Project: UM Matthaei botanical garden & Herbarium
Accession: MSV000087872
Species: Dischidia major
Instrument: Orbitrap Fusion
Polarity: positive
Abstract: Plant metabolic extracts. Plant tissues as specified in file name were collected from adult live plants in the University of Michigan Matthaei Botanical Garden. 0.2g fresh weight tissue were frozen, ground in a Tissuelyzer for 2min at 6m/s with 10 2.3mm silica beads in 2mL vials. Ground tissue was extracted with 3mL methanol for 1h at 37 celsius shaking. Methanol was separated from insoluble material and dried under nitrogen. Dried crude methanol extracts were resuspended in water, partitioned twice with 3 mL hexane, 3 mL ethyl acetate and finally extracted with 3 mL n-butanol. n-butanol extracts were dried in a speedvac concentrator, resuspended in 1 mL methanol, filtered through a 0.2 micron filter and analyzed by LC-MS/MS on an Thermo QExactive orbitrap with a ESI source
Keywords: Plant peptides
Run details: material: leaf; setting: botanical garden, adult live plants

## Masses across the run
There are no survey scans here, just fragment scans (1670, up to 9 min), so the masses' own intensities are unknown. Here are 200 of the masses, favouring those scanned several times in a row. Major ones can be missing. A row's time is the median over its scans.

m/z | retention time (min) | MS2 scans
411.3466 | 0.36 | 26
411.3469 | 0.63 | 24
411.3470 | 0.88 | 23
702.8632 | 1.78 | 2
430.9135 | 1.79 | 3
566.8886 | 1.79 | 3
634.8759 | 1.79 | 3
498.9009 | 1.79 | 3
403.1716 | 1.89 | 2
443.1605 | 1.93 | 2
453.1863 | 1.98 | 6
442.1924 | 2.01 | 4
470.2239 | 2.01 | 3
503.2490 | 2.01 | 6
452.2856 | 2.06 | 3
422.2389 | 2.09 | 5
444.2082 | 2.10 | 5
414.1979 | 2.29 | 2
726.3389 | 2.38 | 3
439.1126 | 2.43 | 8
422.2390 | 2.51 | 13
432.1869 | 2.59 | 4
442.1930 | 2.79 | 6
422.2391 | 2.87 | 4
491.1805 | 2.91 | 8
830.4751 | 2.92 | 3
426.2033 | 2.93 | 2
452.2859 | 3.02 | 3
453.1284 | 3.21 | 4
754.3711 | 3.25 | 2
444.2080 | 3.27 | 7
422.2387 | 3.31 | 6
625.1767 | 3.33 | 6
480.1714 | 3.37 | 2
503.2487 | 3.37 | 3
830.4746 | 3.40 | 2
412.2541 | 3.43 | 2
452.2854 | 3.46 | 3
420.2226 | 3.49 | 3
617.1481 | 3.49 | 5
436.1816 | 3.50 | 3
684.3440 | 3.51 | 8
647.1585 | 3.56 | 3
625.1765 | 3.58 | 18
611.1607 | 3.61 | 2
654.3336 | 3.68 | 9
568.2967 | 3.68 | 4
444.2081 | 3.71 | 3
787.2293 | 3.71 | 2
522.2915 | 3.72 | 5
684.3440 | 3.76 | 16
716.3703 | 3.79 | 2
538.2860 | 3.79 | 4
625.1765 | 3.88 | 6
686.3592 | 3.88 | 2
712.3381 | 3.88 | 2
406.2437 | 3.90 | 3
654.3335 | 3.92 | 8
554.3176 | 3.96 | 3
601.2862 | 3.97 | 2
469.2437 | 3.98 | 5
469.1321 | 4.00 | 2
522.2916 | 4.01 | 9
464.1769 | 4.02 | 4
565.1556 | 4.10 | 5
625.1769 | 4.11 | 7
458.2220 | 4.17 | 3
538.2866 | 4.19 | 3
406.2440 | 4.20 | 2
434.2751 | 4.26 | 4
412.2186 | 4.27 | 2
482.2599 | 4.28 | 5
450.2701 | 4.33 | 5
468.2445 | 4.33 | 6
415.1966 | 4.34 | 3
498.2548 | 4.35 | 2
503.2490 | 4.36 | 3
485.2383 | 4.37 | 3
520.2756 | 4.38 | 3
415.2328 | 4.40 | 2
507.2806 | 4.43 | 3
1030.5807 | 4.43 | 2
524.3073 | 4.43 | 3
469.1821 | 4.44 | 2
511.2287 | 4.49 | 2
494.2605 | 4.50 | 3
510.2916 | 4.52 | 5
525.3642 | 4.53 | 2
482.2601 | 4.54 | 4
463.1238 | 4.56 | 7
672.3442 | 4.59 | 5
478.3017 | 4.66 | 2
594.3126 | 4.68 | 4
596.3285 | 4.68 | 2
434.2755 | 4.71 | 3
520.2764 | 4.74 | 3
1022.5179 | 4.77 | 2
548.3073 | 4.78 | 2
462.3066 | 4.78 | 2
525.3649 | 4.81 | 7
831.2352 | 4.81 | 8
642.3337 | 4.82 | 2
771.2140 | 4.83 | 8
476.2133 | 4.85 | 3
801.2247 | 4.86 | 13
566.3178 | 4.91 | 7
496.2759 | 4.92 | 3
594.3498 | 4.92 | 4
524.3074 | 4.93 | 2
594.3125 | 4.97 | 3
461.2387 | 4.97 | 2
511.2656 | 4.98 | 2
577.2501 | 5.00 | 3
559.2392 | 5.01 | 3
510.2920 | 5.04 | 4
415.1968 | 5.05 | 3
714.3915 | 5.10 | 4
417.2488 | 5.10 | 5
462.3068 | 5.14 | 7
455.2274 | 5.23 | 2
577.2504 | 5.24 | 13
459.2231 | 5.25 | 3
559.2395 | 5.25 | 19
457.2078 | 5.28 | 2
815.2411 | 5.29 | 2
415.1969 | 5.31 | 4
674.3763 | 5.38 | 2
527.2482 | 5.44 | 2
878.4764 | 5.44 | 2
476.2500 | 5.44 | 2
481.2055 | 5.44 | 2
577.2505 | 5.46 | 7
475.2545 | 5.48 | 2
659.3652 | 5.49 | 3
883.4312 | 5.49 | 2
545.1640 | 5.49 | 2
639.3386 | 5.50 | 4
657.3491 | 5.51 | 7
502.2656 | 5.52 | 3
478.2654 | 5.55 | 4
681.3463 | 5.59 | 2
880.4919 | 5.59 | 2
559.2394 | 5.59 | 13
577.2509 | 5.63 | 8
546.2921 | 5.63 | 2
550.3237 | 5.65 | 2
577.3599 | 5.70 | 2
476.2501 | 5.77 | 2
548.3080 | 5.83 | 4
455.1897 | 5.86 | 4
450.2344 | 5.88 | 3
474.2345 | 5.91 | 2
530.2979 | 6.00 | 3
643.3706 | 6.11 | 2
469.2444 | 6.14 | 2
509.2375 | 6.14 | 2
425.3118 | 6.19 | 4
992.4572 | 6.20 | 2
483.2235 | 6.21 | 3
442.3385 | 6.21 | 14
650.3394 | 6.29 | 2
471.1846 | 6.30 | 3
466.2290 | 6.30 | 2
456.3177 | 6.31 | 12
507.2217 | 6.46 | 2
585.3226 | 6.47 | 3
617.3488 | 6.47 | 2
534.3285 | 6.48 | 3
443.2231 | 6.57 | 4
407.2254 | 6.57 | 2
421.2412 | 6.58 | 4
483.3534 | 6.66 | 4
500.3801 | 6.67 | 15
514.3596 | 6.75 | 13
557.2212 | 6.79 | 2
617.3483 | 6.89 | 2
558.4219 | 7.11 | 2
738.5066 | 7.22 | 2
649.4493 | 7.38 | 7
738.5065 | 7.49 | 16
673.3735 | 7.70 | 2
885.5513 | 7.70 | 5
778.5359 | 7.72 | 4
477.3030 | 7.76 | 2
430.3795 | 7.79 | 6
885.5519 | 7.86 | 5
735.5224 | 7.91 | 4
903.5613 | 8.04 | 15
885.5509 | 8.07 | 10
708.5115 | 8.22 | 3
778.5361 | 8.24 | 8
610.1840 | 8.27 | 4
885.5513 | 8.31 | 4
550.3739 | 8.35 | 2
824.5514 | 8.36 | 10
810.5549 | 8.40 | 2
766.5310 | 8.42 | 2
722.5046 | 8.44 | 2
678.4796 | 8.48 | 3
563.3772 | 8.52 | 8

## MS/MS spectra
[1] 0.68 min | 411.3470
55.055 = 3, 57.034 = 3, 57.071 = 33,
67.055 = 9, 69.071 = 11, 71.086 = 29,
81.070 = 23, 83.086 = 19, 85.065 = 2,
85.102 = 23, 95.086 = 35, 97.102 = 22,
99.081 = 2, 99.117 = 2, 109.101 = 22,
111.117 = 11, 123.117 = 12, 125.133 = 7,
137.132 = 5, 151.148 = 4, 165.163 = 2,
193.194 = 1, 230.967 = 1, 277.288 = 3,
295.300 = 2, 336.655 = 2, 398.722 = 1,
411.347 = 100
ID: Ion C25H47O4+, likely [M+H-H2O]+ of C25H48O5; structure open. Confidence 0.93.
Peak assignments: 411.347 C25H47O4+ (precursor); 295.300 C20H39O+ (loss of C5H8O3); 277.288 C20H37+ (loss of C5H10O4); 165.163 C12H21+; 151.148 C11H19+; 137.132 C10H17+; 125.133 C9H17+; 123.117 C9H15+; 111.117 C8H15+; 109.101 C8H13+; 99.117 C7H15+; 99.081 C6H11O+; 97.102 C7H13+; 95.086 C7H11+; 85.102 C6H13+; 85.065 C5H9O+; 83.086 C6H11+; 81.070 C6H9+; 71.086 C5H11+; 69.071 C5H9+; 67.055 C5H7+; 57.071 C4H9+; 57.034 C3H5O+; 55.055 C4H7+

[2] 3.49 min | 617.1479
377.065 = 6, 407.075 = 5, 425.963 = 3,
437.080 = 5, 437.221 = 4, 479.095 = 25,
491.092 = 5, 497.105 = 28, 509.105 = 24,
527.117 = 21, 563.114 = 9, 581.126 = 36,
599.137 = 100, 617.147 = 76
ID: Likely Vicenin 2, O=c1cc(-c2ccc(O)cc2)oc2c(C3OC(CO)C(O)C(O)C3O)c(O)c(C3OC(CO)C(O)C(O)C3O)c(O)c12 (C27H30O15, [M+Na]+). Confidence 0.83.
Peak assignments: 617.147 C27H30NaO15+ (precursor); 599.137 C27H28NaO14+ (loss of H2O); 509.105 C24H22NaO11+ (loss of C3H8O4); 497.105 C23H22NaO11+ (loss of C4H8O4); 479.095 C23H20NaO10+ (loss of C4H10O5); 407.075 C20H16NaO8+; 377.065 C19H14NaO7+
Ranked candidates for C27H30O15 [M+Na]+: Vicenin 2, O=c1cc(-c2ccc(O)cc2)oc2c(C3OC(CO)C(O)C(O)C3O)c(O)c(C3OC(CO)C(O)C(O)C3O)c(O)c12 (83%); O=c1c(-c2ccc(O)cc2)coc2c(C3OC(CO)C(O)C(O)C3O)c(O)c(C3OC(CO)C(O)C(O)C3O)c(O)c12 (4%); none of these (13%)

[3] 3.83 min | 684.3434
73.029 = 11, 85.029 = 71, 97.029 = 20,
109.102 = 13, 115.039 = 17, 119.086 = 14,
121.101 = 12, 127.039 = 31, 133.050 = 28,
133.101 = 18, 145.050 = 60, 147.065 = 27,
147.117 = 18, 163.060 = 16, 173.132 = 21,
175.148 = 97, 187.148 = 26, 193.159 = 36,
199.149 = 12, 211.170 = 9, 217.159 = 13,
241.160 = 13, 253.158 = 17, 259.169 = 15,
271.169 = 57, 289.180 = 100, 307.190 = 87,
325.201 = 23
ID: Ion C30H54NO16+, likely [M+NH4]+ of C30H50O16; structure open. Confidence 0.96.
Peak assignments: 325.201 C18H29O5+; 307.190 C18H27O4+; 289.180 C18H25O3+; 271.169 C18H23O2+; 259.169 C17H23O2+; 253.158 C18H21O+; 241.160 C17H21O+; 217.159 C15H21O+; 211.170 C13H23O2+; 199.149 C15H19+; 193.159 C13H21O+; 187.148 C14H19+; 175.148 C13H19+; 173.132 C13H17+; 163.060 C6H11O5+; 147.117 C11H15+; 147.065 C6H11O4+; 145.050 C6H9O4+; 133.101 C10H13+; 133.050 C5H9O4+; 121.101 C9H13+; 119.086 C9H11+; 115.039 C5H7O3+; 109.102 C8H13+; 97.029 C5H5O2+; 85.029 C4H5O2+; 73.029 C3H5O2+

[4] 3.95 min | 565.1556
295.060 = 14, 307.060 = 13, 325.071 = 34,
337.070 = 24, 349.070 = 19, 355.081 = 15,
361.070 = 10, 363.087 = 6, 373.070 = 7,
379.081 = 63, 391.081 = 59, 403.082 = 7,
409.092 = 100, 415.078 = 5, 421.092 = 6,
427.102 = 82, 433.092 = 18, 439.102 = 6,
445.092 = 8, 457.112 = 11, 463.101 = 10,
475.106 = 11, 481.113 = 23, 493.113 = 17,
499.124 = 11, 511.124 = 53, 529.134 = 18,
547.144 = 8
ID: [M+H]+ of Isoschaftoside (C26H28O14); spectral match. O=c1cc(-c2ccc(O)cc2)oc2c(C3OC(CO)C(O)C(O)C3O)c(O)c(C3OCC(O)C(O)C3O)c(O)c12 The isomer Schaftoside (O=c1cc(-c2ccc(O)cc2)oc2c(C3OCC(O)C(O)C3O)c(O)c(C3OC(CO)C(O)C(O)C3O)c(O)c12) fits about as well. Compound class: Flavonoids.
Peak assignments: 529.134 C26H25O12+ (loss of 2 H2O); 511.124 C26H23O11+ (loss of 3 H2O); 499.124 C25H23O11+; 493.113 C26H21O10+; 481.113 C25H21O10+; 475.106 C19H23O14+ (loss of C7H6); 463.101 C25H19O9+; 457.112 C23H21O10+ (loss of C3H8O4); 445.092 C25H17O8+; 439.102 C23H19O9+; 433.092 C24H17O8+; 427.102 C22H19O9+ (loss of C4H10O5); 421.092 C23H17O8+; 403.082 C23H15O7+; 355.081 C19H15O7+; 337.070 C19H13O6+; 325.071 C18H13O6+; 307.060 C18H11O5+; 295.060 C17H11O5+

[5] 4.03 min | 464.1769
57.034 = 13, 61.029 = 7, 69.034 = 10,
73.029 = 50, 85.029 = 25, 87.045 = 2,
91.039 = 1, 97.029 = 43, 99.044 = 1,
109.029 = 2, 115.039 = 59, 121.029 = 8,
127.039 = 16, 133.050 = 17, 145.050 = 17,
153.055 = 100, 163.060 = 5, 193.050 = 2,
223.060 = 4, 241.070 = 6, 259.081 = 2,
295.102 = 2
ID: [M+NH4]+ of Gaultherin (C19H26O12); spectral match. OC1C(O)COC(OCC2OC(Oc3ccccc3C(=O)OC)C(O)C(O)C2O)C1O A positional isomer or stereoisomer could give the same spectrum. (Organic oxygen compounds / Organooxygen compounds).
Peak assignments: 295.102 C11H19O9+ (loss of C8H11NO3); 259.081 C11H15O7+; 241.070 C11H13O6+; 223.060 C11H11O5+; 193.050 C10H9O4+; 163.060 C6H11O5+; 153.055 C8H9O3+; 145.050 C6H9O4+; 133.050 C5H9O4+; 121.029 C7H5O2+; 115.039 C5H7O3+; 109.029 C6H5O2+; 99.044 C5H7O2+; 97.029 C5H5O2+; 91.039 C3H7O3+; 87.045 C4H7O2+; 85.029 C4H5O2+; 73.029 C3H5O2+; 69.034 C4H5O+; 61.029 C2H5O2+; 57.034 C3H5O+

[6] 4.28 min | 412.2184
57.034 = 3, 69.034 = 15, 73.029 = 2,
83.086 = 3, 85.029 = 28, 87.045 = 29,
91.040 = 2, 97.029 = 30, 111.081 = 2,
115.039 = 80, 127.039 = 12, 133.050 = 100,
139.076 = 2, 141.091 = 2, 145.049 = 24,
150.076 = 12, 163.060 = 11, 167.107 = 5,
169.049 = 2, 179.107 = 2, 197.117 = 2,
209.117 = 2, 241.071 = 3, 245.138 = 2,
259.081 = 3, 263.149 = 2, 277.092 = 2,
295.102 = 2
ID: Tentatively CC(C)=CCCOC1OC(COC2OCC(O)(CO)C2O)C(O)C(O)C1O or a related isomer (C17H30O10, [M+NH4]+). Confidence 0.52. Likely class: Fatty Acyls.
Peak assignments: 167.107 C10H15O2+; 163.060 C6H11O5+; 150.076 C5H12NO4+; 145.049 C6H9O4+; 133.050 C5H9O4+; 115.039 C5H7O3+; 97.029 C5H5O2+; 87.045 C4H7O2+; 85.029 C4H5O2+; 69.034 C4H5O+

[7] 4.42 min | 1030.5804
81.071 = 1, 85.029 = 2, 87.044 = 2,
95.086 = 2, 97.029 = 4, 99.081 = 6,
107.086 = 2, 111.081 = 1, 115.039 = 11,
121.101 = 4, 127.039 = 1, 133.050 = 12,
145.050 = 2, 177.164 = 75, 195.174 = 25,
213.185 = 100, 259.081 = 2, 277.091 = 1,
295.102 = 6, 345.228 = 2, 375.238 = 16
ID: Tentatively CC(O)C=CC1C(C)CC(OC2OC(COC3OCC(O)(CO)C3O)C(O)C(O)C2O)CC1(C)C or a related isomer (C24H42O11, [2M+NH4]+). This ion alone may not settle the call. Confidence 0.54.
Peak assignments: 375.238 C19H35O7+; 295.102 C11H19O9+; 213.185 C13H25O2+; 195.174 C13H23O+; 177.164 C13H21+; 133.050 C5H9O4+; 115.039 C5H7O3+; 99.081 C6H11O+

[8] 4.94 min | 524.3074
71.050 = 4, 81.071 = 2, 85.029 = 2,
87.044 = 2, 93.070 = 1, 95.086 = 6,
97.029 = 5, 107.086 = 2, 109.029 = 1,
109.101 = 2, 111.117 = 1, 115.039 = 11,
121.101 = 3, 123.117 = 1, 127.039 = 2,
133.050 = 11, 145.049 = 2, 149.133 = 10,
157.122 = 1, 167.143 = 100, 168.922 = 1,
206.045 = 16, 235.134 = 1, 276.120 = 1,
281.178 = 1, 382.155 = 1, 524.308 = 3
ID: Tentatively CC(O)C=CC1C(C)CC(OC2OC(COC3OCC(O)(CO)C3O)C(O)C(O)C2O)CC1(C)C or a related isomer (C24H42O11, [M+NH4]+). This scan alone may not settle the call. Confidence 0.56.
Peak assignments: 524.308 C24H46NO11+ (precursor); 206.045 C10H8NO4+; 167.143 C11H19O+; 149.133 C11H17+; 133.050 C5H9O4+; 115.039 C5H7O3+; 97.029 C5H5O2+; 95.086 C7H11+; 71.050 C4H7O+

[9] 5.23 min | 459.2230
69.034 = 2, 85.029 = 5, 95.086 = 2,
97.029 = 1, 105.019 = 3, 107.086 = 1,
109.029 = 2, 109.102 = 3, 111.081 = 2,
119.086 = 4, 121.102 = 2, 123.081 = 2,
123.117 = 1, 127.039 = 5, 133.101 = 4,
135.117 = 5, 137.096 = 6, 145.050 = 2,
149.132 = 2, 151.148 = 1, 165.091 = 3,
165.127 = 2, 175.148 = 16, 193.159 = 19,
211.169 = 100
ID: Tentatively CC1=CC(=O)CC(C)(C)C1CCC(C)OC1OC(COC(=O)CC(=O)O)C(O)C(O)C1O or a related isomer (C22H34O10, [M+H]+). Confidence 0.68. Likely class: Fatty Acyls.
Peak assignments: 211.169 C13H23O2+; 193.159 C13H21O+; 175.148 C13H19+; 137.096 C9H13O+; 135.117 C10H15+; 133.101 C10H13+; 119.086 C9H11+; 85.029 C4H5O2+

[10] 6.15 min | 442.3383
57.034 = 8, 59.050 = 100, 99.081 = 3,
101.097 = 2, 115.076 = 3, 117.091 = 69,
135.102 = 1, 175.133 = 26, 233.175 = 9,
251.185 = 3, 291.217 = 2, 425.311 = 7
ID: Likely PPG (7), CC(O)COC(C)COC(C)COC(C)COC(C)COC(C)COC(C)CO (C21H44O8, [M+NH4]+). Confidence 0.86. Likely class: Organooxygen compounds.
Peak assignments: 425.311 C21H45O8+ (loss of NH3); 233.175 C12H25O4+; 175.133 C9H19O3+; 117.091 C6H13O2+; 59.050 C3H7O+; 57.034 C3H5O+
Ranked candidates for C21H44O8 [M+NH4]+: PPG (7), CC(O)COC(C)COC(C)COC(C)COC(C)COC(C)COC(C)CO (86%); CC(O)COCC(C)OCC(C)OCC(C)OCC(C)OCC(C)OCC(C)O (3%); none of these (11%)

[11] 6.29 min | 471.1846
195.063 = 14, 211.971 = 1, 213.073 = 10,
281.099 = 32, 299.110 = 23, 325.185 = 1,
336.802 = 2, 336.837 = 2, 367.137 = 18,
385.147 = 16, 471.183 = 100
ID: Likely CC(O)CC(=O)OC(C)CC(=O)OC(C)CC(=O)OC(C)CC(=O)OC(C)CC(=O)O (C20H32O11, [M+Na]+). Confidence 0.78. Likely class: Carboxylic acids and derivatives.
Peak assignments: 471.183 C20H32NaO11+ (precursor); 385.147 C16H26NaO9+ (loss of C4H6O2); 367.137 C16H24NaO8+ (loss of C4H8O3); 299.110 C12H20NaO7+ (loss of C8H12O4); 281.099 C12H18NaO6+ (loss of C8H14O5); 213.073 C8H14NaO5+; 195.063 C8H12NaO4+
Ranked candidates for C20H32O11 [M+Na]+: CC(O)CC(=O)OC(C)CC(=O)OC(C)CC(=O)OC(C)CC(=O)OC(C)CC(=O)O (78%); none of these (22%)

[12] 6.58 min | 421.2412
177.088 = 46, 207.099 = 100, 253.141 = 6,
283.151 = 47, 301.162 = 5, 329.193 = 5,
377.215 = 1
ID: Likely COCOCN(COC)c1nc(N(COC)COC)nc(N(COC)COC)n1 (C16H32N6O7, [M+H]+). Confidence 0.76. Likely class: Organonitrogen compounds.
Peak assignments: 329.193 C13H25N6O4+ (loss of C3H8O3); 301.162 C11H21N6O4+ (loss of C5H12O3); 283.151 C10H23N2O7+ (loss of C6H10N4); 253.141 C9H21N2O6+ (loss of C7H12N4O); 207.099 C8H11N6O+; 177.088 C7H9N6+
Ranked candidates for C16H32N6O7 [M+H]+: COCOCN(COC)c1nc(N(COC)COC)nc(N(COC)COC)n1 (76%); none of these (24%)

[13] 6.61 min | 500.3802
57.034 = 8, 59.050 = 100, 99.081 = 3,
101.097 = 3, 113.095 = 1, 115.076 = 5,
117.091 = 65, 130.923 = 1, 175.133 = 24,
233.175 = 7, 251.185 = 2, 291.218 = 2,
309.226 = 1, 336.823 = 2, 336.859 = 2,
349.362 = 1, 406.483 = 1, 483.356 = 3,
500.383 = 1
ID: Likely PPG (8), CC(O)COC(C)COC(C)COC(C)COC(C)COC(C)COC(C)COC(C)CO (C24H50O9, [M+NH4]+). Confidence 0.72. Likely class: Organooxygen compounds.
Peak assignments: 500.383 C24H54NO9+ (precursor); 233.175 C12H25O4+; 175.133 C9H19O3+; 117.091 C6H13O2+; 115.076 C6H11O2+; 59.050 C3H7O+; 57.034 C3H5O+
Ranked candidates for C24H50O9 [M+NH4]+: PPG (8), CC(O)COC(C)COC(C)COC(C)COC(C)COC(C)COC(C)COC(C)CO (72%); CC(O)COC(C)COC(C)COC(C)COCC(C)OCC(C)OCC(C)OCC(C)O (6%); none of these (22%)

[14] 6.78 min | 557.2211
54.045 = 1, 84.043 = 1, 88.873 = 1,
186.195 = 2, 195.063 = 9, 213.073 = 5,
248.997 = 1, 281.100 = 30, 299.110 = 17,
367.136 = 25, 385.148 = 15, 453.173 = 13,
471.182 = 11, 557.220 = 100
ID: Likely CC(O)CC(=O)OC(C)CC(=O)OC(C)CC(=O)OC(C)CC(=O)OC(C)CC(=O)OC(C)CC(=O)O (C24H38O13, [M+Na]+). Confidence 0.79. Likely class: Carboxylic acids and derivatives.
Peak assignments: 557.220 C24H38NaO13+ (precursor); 471.182 C20H32NaO11+ (loss of C4H6O2); 453.173 C20H30NaO10+ (loss of C4H8O3); 367.136 C16H24NaO8+ (loss of C8H14O5); 299.110 C12H20NaO7+; 281.100 C12H18NaO6+; 213.073 C8H14NaO5+; 195.063 C8H12NaO4+
Ranked candidates for C24H38O13 [M+Na]+: CC(O)CC(=O)OC(C)CC(=O)OC(C)CC(=O)OC(C)CC(=O)OC(C)CC(=O)OC(C)CC(=O)O (79%); none of these (21%)

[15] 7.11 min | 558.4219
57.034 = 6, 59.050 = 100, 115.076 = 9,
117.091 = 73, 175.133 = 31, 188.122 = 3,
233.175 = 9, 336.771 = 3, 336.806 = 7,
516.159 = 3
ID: Best structure, with high confidence: PPG (9), CC(O)COC(C)COC(C)COC(C)COC(C)COC(C)COC(C)COC(C)COC(C)CO (C27H56O10, [M+NH4]+). Confidence 0.96.
Peak assignments: 233.175 C12H25O4+; 175.133 C9H19O3+; 117.091 C6H13O2+; 115.076 C6H11O2+; 59.050 C3H7O+; 57.034 C3H5O+
Ranked candidates for C27H56O10 [M+NH4]+: PPG (9), CC(O)COC(C)COC(C)COC(C)COC(C)COC(C)COC(C)COC(C)COC(C)CO (96%); none of these (4%)

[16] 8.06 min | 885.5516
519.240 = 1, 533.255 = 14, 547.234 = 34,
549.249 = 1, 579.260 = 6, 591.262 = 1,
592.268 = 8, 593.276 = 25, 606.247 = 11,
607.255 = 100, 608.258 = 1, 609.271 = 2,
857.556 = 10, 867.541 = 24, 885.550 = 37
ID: Tentatively Pheophytin-b, C=Cc1c(C)c2cc3nc(c4c5[nH]c(cc6nc(cc1[nH]2)C(C=O)=C6CC)c(C)c5C(=O)C4C(=O)OC)C(CCC(=O)OCC=C(C)CCCC(C)CCCC(C)CCCC(C)C)C3C or a related isomer (C55H72N4O6, [M+H]+). Confidence 0.59. Likely class: Tetrapyrroles and derivatives. This scan alone may not settle the call.
Peak assignments: 885.550 C55H73N4O6+ (precursor); 867.541 C55H71N4O5+ (loss of H2O); 857.556 C54H73N4O5+ (loss of CO); 607.255 C35H35N4O6+; 606.247 C35H34N4O6+•; 593.276 C35H37N4O5+; 592.268 C37H38NO6+; 579.260 C34H35N4O5+; 547.234 C33H31N4O4+; 533.255 C33H33N4O3+

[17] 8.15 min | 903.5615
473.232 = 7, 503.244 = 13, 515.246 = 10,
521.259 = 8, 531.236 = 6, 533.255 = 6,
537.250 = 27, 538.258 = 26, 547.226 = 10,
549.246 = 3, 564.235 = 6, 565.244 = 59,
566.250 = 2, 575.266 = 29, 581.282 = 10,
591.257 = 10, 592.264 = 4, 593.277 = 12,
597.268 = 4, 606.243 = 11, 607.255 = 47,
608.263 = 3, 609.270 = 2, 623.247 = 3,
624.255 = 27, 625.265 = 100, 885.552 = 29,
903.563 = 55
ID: Tentatively C=Cc1c(C)c2cc3nc(c4c5nc(cc6[nH]c(cc1[nH]2)c(C)c6CC)C(C)=C5C(=O)OC4(O)C(=O)OC)C(CCC(=O)OCC=C(C)CCCC(C)CCCC(C)CCCC(C)C)C3C or a related isomer (C55H74N4O7, [M+H]+). Confidence 0.60. Likely class: Tetrapyrroles and derivatives.
Peak assignments: 903.563 C55H75N4O7+ (precursor); 885.552 C55H73N4O6+ (loss of H2O); 625.265 C35H37N4O7+; 624.255 C35H36N4O7+•; 607.255 C35H35N4O6+; 593.277 C35H37N4O5+; 575.266 C35H35N4O4+; 565.244 C33H33N4O5+; 547.226 C34H31N2O5+; 537.250 C32H33N4O4+; 531.236 C32H35O7+

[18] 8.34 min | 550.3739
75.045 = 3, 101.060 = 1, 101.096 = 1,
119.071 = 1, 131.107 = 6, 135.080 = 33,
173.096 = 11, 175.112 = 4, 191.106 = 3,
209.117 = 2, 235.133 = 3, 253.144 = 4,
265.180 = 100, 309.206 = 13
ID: Tentatively CCCCOCCOCC(O)COc1ccc(C(C)(C)c2ccc(OCC(O)COCCCC)cc2)cc1 (C31H48O7, [M+NH4]+). Confidence 0.65. Likely class: Benzene and substituted derivatives.
Peak assignments: 309.206 C18H29O4+; 265.180 C16H25O3+; 175.112 C12H15O+; 173.096 C12H13O+; 135.080 C9H11O+; 131.107 C7H15O2+
Ranked candidates for C31H48O7 [M+NH4]+: CCCCOCCOCC(O)COc1ccc(C(C)(C)c2ccc(OCC(O)COCCCC)cc2)cc1 (65%); CC(C)COCCOCC(O)COc1ccc(C(C)(C)c2ccc(OCC(O)COCC(C)C)cc2)cc1 (in silico) (3%); none of these (32%)

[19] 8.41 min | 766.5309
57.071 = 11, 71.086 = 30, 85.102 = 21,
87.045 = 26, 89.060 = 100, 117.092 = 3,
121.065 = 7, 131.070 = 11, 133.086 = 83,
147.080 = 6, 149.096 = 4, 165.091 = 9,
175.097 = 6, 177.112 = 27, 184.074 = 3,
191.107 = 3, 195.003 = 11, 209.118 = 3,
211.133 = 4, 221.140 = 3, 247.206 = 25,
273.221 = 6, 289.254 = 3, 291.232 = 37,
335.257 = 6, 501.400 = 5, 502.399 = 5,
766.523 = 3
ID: Tentatively CCCCCCCCCc1ccc(OCCOCCOCCOCCOCCOCCOCCOCCOCCOCCOCCOCCO)cc1 or a related isomer (C39H72O13, [M+NH4]+). Confidence 0.52.
Peak assignments: 766.523 C39H76NO13+ (precursor); 335.257 C21H35O3+; 291.232 C19H31O2+; 273.221 C19H29O+; 247.206 C17H27O+; 177.112 C8H17O4+; 175.097 C8H15O4+; 165.091 C10H13O2+; 147.080 C10H11O+; 133.086 C6H13O3+; 131.070 C6H11O3+; 121.065 C8H9O+; 89.060 C4H9O2+; 87.045 C4H7O2+; 85.102 C6H13+; 71.086 C5H11+; 57.071 C4H9+
Ranked candidates for C39H72O13 [M+NH4]+: CCCCCCCCCc1ccc(OCCOCCOCCOCCOCCOCCOCCOCCOCCOCCOCCOCCO)cc1 (33%); CCCCCCC(C)(C)c1ccc(OCCOCCOCCOCCOCCOCCOCCOCCOCCOCCOCCOCCO)cc1 (4%); none of these (63%)

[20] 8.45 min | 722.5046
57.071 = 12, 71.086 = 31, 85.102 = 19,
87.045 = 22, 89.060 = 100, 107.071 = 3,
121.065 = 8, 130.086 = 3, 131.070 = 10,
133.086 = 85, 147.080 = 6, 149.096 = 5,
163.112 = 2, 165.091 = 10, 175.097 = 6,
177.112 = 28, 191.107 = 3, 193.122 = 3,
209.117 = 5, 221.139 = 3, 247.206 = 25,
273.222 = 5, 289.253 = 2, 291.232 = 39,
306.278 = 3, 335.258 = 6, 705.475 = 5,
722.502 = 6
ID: Tentatively CCCCCCCCCc1ccc(OCCOCCOCCOCCOCCOCCOCCOCCOCCOCCOCCO)cc1 or a related isomer (C37H68O12, [M+NH4]+). Confidence 0.53.
Peak assignments: 722.502 C37H72NO12+ (precursor); 335.258 C21H35O3+; 291.232 C19H31O2+; 273.222 C19H29O+; 247.206 C17H27O+; 209.117 C12H17O3+; 177.112 C8H17O4+; 175.097 C8H15O4+; 165.091 C10H13O2+; 149.096 C10H13O+; 147.080 C10H11O+; 133.086 C6H13O3+; 131.070 C6H11O3+; 121.065 C8H9O+; 89.060 C4H9O2+; 87.045 C4H7O2+; 85.102 C6H13+; 71.086 C5H11+; 57.071 C4H9+
Ranked candidates for C37H68O12 [M+NH4]+: CCCCCCCCCc1ccc(OCCOCCOCCOCCOCCOCCOCCOCCOCCOCCOCCO)cc1 (37%); CCCCCCC(C)(C)c1ccc(OCCOCCOCCOCCOCCOCCOCCOCCOCCOCCOCCO)cc1 (11%); CCC(C)CCC(CC)c1ccc(OCCOCCOCCOCCOCCOCCOCCOCCOCCOCCOCCO)cc1 (6%); none of these (46%)

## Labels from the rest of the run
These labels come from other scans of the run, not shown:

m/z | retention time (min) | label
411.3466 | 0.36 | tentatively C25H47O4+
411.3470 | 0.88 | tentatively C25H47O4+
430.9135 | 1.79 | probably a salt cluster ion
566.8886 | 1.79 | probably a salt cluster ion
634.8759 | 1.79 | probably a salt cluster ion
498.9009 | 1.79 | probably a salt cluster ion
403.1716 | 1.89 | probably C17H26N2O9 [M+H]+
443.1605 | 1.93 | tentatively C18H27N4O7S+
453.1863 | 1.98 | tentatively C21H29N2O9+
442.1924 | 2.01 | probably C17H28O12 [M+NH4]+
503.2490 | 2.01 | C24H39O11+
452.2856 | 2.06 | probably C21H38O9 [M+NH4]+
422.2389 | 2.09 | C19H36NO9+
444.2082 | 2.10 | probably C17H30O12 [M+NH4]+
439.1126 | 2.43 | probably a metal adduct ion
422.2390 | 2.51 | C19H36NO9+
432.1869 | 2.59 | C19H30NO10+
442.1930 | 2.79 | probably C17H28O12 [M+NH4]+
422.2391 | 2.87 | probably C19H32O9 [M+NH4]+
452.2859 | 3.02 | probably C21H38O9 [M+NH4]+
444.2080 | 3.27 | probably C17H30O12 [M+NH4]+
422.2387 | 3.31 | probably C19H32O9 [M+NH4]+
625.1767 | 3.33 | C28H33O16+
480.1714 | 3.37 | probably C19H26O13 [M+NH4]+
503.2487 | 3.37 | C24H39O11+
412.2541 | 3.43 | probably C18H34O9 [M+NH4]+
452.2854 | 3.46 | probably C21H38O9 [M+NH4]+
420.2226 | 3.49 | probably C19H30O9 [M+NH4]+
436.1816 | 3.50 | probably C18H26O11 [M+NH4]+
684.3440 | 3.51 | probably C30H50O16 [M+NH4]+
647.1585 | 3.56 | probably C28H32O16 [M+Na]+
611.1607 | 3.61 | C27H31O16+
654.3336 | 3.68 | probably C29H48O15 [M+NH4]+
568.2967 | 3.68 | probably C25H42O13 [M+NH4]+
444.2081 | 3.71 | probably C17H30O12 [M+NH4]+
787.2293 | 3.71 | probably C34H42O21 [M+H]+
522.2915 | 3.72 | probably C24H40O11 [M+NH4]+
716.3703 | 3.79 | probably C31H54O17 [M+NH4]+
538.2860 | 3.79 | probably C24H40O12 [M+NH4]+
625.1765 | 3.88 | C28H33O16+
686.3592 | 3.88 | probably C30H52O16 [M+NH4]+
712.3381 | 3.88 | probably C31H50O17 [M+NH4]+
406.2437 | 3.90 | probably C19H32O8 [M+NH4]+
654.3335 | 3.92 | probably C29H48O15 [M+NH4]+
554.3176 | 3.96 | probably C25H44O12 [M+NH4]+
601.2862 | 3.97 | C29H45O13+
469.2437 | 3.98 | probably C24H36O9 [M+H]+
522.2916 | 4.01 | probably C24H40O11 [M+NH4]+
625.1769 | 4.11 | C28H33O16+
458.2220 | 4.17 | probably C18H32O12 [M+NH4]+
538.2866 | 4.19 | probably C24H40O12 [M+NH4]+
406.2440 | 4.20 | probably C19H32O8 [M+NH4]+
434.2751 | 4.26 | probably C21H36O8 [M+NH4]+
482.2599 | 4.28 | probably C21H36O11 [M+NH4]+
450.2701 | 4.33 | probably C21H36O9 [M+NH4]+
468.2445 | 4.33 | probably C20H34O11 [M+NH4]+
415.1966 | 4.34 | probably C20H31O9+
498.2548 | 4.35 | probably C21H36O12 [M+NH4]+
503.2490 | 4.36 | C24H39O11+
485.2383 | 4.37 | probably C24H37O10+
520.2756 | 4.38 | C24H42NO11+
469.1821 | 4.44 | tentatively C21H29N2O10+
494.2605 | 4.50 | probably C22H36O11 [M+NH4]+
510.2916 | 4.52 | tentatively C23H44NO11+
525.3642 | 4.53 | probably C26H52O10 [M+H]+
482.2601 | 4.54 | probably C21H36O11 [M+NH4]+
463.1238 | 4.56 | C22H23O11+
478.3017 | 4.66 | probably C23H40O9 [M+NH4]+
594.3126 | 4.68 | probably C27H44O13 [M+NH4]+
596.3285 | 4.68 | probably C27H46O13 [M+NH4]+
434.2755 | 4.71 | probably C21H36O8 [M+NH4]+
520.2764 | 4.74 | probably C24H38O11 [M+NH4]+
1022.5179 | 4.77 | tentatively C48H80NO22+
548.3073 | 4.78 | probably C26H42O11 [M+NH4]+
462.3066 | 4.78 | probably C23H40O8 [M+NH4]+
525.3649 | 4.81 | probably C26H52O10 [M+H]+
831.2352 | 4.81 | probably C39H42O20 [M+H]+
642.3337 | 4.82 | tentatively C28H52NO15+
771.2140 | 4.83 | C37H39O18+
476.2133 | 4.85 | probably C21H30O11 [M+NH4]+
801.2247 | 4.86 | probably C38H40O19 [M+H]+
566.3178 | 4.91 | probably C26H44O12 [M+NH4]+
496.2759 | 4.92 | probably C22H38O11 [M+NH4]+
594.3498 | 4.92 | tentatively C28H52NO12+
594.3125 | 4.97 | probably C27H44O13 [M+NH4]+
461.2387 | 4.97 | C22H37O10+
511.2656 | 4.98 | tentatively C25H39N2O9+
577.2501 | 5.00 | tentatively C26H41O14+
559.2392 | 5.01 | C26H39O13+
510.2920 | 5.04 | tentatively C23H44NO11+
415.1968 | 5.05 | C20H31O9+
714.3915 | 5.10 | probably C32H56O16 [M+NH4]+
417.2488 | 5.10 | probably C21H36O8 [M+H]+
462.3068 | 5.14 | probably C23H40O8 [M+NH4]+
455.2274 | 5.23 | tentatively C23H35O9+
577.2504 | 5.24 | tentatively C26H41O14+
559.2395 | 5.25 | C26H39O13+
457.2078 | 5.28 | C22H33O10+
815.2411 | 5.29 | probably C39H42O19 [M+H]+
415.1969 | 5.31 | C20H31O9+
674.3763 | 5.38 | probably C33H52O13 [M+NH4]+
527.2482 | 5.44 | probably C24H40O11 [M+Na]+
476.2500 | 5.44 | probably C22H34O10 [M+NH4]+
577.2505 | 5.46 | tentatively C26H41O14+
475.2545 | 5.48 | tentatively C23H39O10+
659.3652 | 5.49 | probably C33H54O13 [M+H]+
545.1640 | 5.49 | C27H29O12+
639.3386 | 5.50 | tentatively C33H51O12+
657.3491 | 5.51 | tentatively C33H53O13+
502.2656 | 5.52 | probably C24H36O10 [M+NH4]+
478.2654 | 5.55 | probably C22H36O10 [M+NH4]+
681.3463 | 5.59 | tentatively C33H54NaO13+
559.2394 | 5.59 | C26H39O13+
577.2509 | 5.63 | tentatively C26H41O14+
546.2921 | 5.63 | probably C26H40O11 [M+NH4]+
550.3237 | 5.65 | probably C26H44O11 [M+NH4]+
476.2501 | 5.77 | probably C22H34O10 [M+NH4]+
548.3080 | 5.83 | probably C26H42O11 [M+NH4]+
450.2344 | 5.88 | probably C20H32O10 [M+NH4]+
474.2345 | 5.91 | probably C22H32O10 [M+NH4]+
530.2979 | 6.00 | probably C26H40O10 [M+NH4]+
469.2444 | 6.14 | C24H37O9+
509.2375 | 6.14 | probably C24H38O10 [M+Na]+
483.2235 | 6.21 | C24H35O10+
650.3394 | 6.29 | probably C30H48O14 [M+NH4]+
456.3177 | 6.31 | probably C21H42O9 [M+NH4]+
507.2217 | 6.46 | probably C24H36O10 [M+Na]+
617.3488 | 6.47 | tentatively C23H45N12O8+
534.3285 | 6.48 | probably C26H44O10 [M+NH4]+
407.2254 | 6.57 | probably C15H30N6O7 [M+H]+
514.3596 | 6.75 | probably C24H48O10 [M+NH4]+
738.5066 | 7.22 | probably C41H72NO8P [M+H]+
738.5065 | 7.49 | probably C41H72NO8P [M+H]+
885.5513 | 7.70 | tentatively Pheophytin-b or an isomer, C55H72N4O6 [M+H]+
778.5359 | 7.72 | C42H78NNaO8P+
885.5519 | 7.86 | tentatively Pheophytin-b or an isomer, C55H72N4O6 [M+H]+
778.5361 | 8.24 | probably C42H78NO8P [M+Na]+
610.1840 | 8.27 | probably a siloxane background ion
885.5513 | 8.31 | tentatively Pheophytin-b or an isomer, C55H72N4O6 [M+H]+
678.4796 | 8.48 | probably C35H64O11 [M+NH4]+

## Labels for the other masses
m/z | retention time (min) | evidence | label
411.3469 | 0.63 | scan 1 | probably C25H48O5 [M+H-H2O]+
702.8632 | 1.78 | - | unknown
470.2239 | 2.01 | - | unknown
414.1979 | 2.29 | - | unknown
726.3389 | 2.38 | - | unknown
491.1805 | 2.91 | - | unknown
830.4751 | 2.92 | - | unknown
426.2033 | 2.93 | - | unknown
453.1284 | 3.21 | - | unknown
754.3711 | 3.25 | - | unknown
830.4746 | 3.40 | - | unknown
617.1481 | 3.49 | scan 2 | likely Vicenin 2, C27H30O15 [M+Na]+
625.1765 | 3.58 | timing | probably [M+H]+ of the molecule that gives 647.1585 (C28H32O16)
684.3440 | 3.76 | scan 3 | probably C30H50O16 [M+NH4]+
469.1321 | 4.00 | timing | probably [M+Na]+ of the molecule that gives 464.1769 (putatively Gaultherin or an isomer)
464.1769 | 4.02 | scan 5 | putatively Gaultherin or an isomer, C19H26O12 [M+NH4]+
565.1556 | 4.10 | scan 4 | putatively Isoschaftoside or an isomer, C26H28O14 [M+H]+
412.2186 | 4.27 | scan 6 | tentatively CC(C)=CCCOC1OC(COC2OCC(O)(CO)C2O)C(O)C(O)C1O or an isomer, C17H30O10 [M+NH4]+
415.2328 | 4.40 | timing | probably [M+H-H2O]+ of the molecule that gives 450.2701 (C21H36O9)
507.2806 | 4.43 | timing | probably [M+H]+ of the molecule that gives 1030.5807 (C24H42O11)
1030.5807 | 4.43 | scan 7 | tentatively CC(O)C=CC1C(C)CC(OC2OC(COC3OCC(O)(CO)C3O)C(O)C(O)C2O)CC1(C)C or an isomer, C24H42O11 [2M+NH4]+
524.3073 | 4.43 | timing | probably [M+NH4]+ of the molecule that gives 1030.5807 (C24H42O11)
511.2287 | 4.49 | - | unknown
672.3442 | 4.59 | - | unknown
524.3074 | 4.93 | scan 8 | tentatively CC(O)C=CC1C(C)CC(OC2OC(COC3OCC(O)(CO)C3O)C(O)C(O)C2O)CC1(C)C or an isomer, C24H42O11 [M+NH4]+
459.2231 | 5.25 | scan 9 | tentatively CC1=CC(=O)CC(C)(C)C1CCC(C)OC1OC(COC(=O)CC(=O)O)C(O)C(O)C1O or an isomer, C22H34O10 [M+H]+
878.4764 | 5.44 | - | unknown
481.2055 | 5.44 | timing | probably [M+Na]+ of the molecule that gives 476.2500 (C22H34O10)
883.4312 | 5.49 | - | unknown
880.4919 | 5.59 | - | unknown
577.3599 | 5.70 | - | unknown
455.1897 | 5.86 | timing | probably [M+Na]+ of the molecule that gives 450.2344 (C20H32O10)
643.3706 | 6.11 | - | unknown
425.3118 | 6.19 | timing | probably [M+H]+ of the molecule that gives 442.3385 (likely PPG (7)), usually a lab contaminant
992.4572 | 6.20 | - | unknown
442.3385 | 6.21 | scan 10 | likely PPG (7), C21H44O8 [M+NH4]+, usually a lab contaminant
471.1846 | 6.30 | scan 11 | likely CC(O)CC(=O)OC(C)CC(=O)OC(C)CC(=O)OC(C)CC(=O)OC(C)CC(=O)O, C20H32O11 [M+Na]+
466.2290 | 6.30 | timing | probably [M+NH4]+ of the molecule that gives 471.1846 (C20H32O11)
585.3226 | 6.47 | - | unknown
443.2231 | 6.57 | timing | probably [M+Na]+ of the molecule that gives 421.2412 (likely COCOCN(COC)c1nc(N(COC)COC)nc(N(COC)COC)n1), usually a lab contaminant
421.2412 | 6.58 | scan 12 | likely COCOCN(COC)c1nc(N(COC)COC)nc(N(COC)COC)n1, C16H32N6O7 [M+H]+, usually a lab contaminant
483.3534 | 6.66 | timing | probably [M+H]+ of the molecule that gives 500.3801 (likely PPG (8)), usually a lab contaminant
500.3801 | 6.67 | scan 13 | likely PPG (8), C24H50O9 [M+NH4]+, usually a lab contaminant
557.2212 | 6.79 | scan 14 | likely CC(O)CC(=O)OC(C)CC(=O)OC(C)CC(=O)OC(C)CC(=O)OC(C)CC(=O)OC(C)CC(=O)O, C24H38O13 [M+Na]+, usually a lab contaminant
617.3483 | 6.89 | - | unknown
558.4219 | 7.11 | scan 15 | PPG (9), C27H56O10 [M+NH4]+, usually a lab contaminant
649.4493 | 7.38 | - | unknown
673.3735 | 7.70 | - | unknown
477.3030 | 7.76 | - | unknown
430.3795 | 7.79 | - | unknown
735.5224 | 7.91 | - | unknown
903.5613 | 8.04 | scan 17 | tentatively C=Cc1c(C)c2cc3nc(c4c5nc(cc6[nH]c(cc1[nH]2)c(C)c6CC)C(C)=C5C(=O)OC4(O)C(=O)OC)C(CCC(=O)OCC=C(C)CCCC(C)CCCC(C)CCCC(C)C)C3C or an isomer, C55H74N4O7 [M+H]+
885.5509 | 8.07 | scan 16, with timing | tentatively Pheophytin-b or an isomer, C55H72N4O6 [M+H]+, though it may just be [M+H-H2O]+ of the molecule that gives 903.5613 (C55H74N4O7)
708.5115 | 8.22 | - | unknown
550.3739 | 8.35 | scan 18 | tentatively CCCCOCCOCC(O)COc1ccc(C(C)(C)c2ccc(OCC(O)COCCCC)cc2)cc1, C31H48O7 [M+NH4]+, usually a lab contaminant
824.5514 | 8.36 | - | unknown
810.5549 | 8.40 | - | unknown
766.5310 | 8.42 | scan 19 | tentatively CCCCCCCCCc1ccc(OCCOCCOCCOCCOCCOCCOCCOCCOCCOCCOCCOCCO)cc1 or an isomer, C39H72O13 [M+NH4]+, usually a lab contaminant
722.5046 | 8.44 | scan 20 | tentatively CCCCCCCCCc1ccc(OCCOCCOCCOCCOCCOCCOCCOCCOCCOCCOCCO)cc1 or an isomer, C37H68O12 [M+NH4]+, usually a lab contaminant
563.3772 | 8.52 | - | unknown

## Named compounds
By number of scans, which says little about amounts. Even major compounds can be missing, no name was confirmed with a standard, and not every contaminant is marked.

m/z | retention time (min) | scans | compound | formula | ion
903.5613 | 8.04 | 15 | tentatively C=Cc1c(C)c2cc3nc(c4c5nc(cc6[nH]c(cc1[nH]2)c(C)c6CC)C(C)=C5C(=O)OC4(O)C(=O)OC)C(CCC(=O)OCC=C(C)CCCC(C)CCCC(C)CCCC(C)C)C3C or an isomer | C55H74N4O7 | [M+H]+
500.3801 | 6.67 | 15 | likely PPG (8), usually a lab contaminant | C24H50O9 | [M+NH4]+
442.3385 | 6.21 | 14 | likely PPG (7), usually a lab contaminant | C21H44O8 | [M+NH4]+
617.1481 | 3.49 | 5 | likely Vicenin 2 | C27H30O15 | [M+Na]+
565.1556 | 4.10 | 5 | putatively Isoschaftoside or an isomer | C26H28O14 | [M+H]+
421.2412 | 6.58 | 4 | likely COCOCN(COC)c1nc(N(COC)COC)nc(N(COC)COC)n1, usually a lab contaminant | C16H32N6O7 | [M+H]+
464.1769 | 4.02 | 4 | putatively Gaultherin or an isomer | C19H26O12 | [M+NH4]+
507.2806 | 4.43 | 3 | tentatively CC(O)C=CC1C(C)CC(OC2OC(COC3OCC(O)(CO)C3O)C(O)C(O)C2O)CC1(C)C or an isomer | C24H42O11 | probably [M+H]+
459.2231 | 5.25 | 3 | tentatively CC1=CC(=O)CC(C)(C)C1CCC(C)OC1OC(COC(=O)CC(=O)O)C(O)C(O)C1O or an isomer | C22H34O10 | [M+H]+
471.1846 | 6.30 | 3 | likely CC(O)CC(=O)OC(C)CC(=O)OC(C)CC(=O)OC(C)CC(=O)OC(C)CC(=O)O | C20H32O11 | [M+Na]+
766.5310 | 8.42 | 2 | tentatively CCCCCCCCCc1ccc(OCCOCCOCCOCCOCCOCCOCCOCCOCCOCCOCCOCCO)cc1 or an isomer, usually a lab contaminant | C39H72O13 | [M+NH4]+
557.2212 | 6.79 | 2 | likely CC(O)CC(=O)OC(C)CC(=O)OC(C)CC(=O)OC(C)CC(=O)OC(C)CC(=O)OC(C)CC(=O)O, usually a lab contaminant | C24H38O13 | [M+Na]+
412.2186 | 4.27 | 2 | tentatively CC(C)=CCCOC1OC(COC2OCC(O)(CO)C2O)C(O)C(O)C1O or an isomer | C17H30O10 | [M+NH4]+
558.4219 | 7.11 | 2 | PPG (9), usually a lab contaminant | C27H56O10 | [M+NH4]+
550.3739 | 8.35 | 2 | tentatively CCCCOCCOCC(O)COc1ccc(C(C)(C)c2ccc(OCC(O)COCCCC)cc2)cc1, usually a lab contaminant | C31H48O7 | [M+NH4]+
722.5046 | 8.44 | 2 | tentatively CCCCCCCCCc1ccc(OCCOCCOCCOCCOCCOCCOCCOCCOCCOCCOCCO)cc1 or an isomer, usually a lab contaminant | C37H68O12 | [M+NH4]+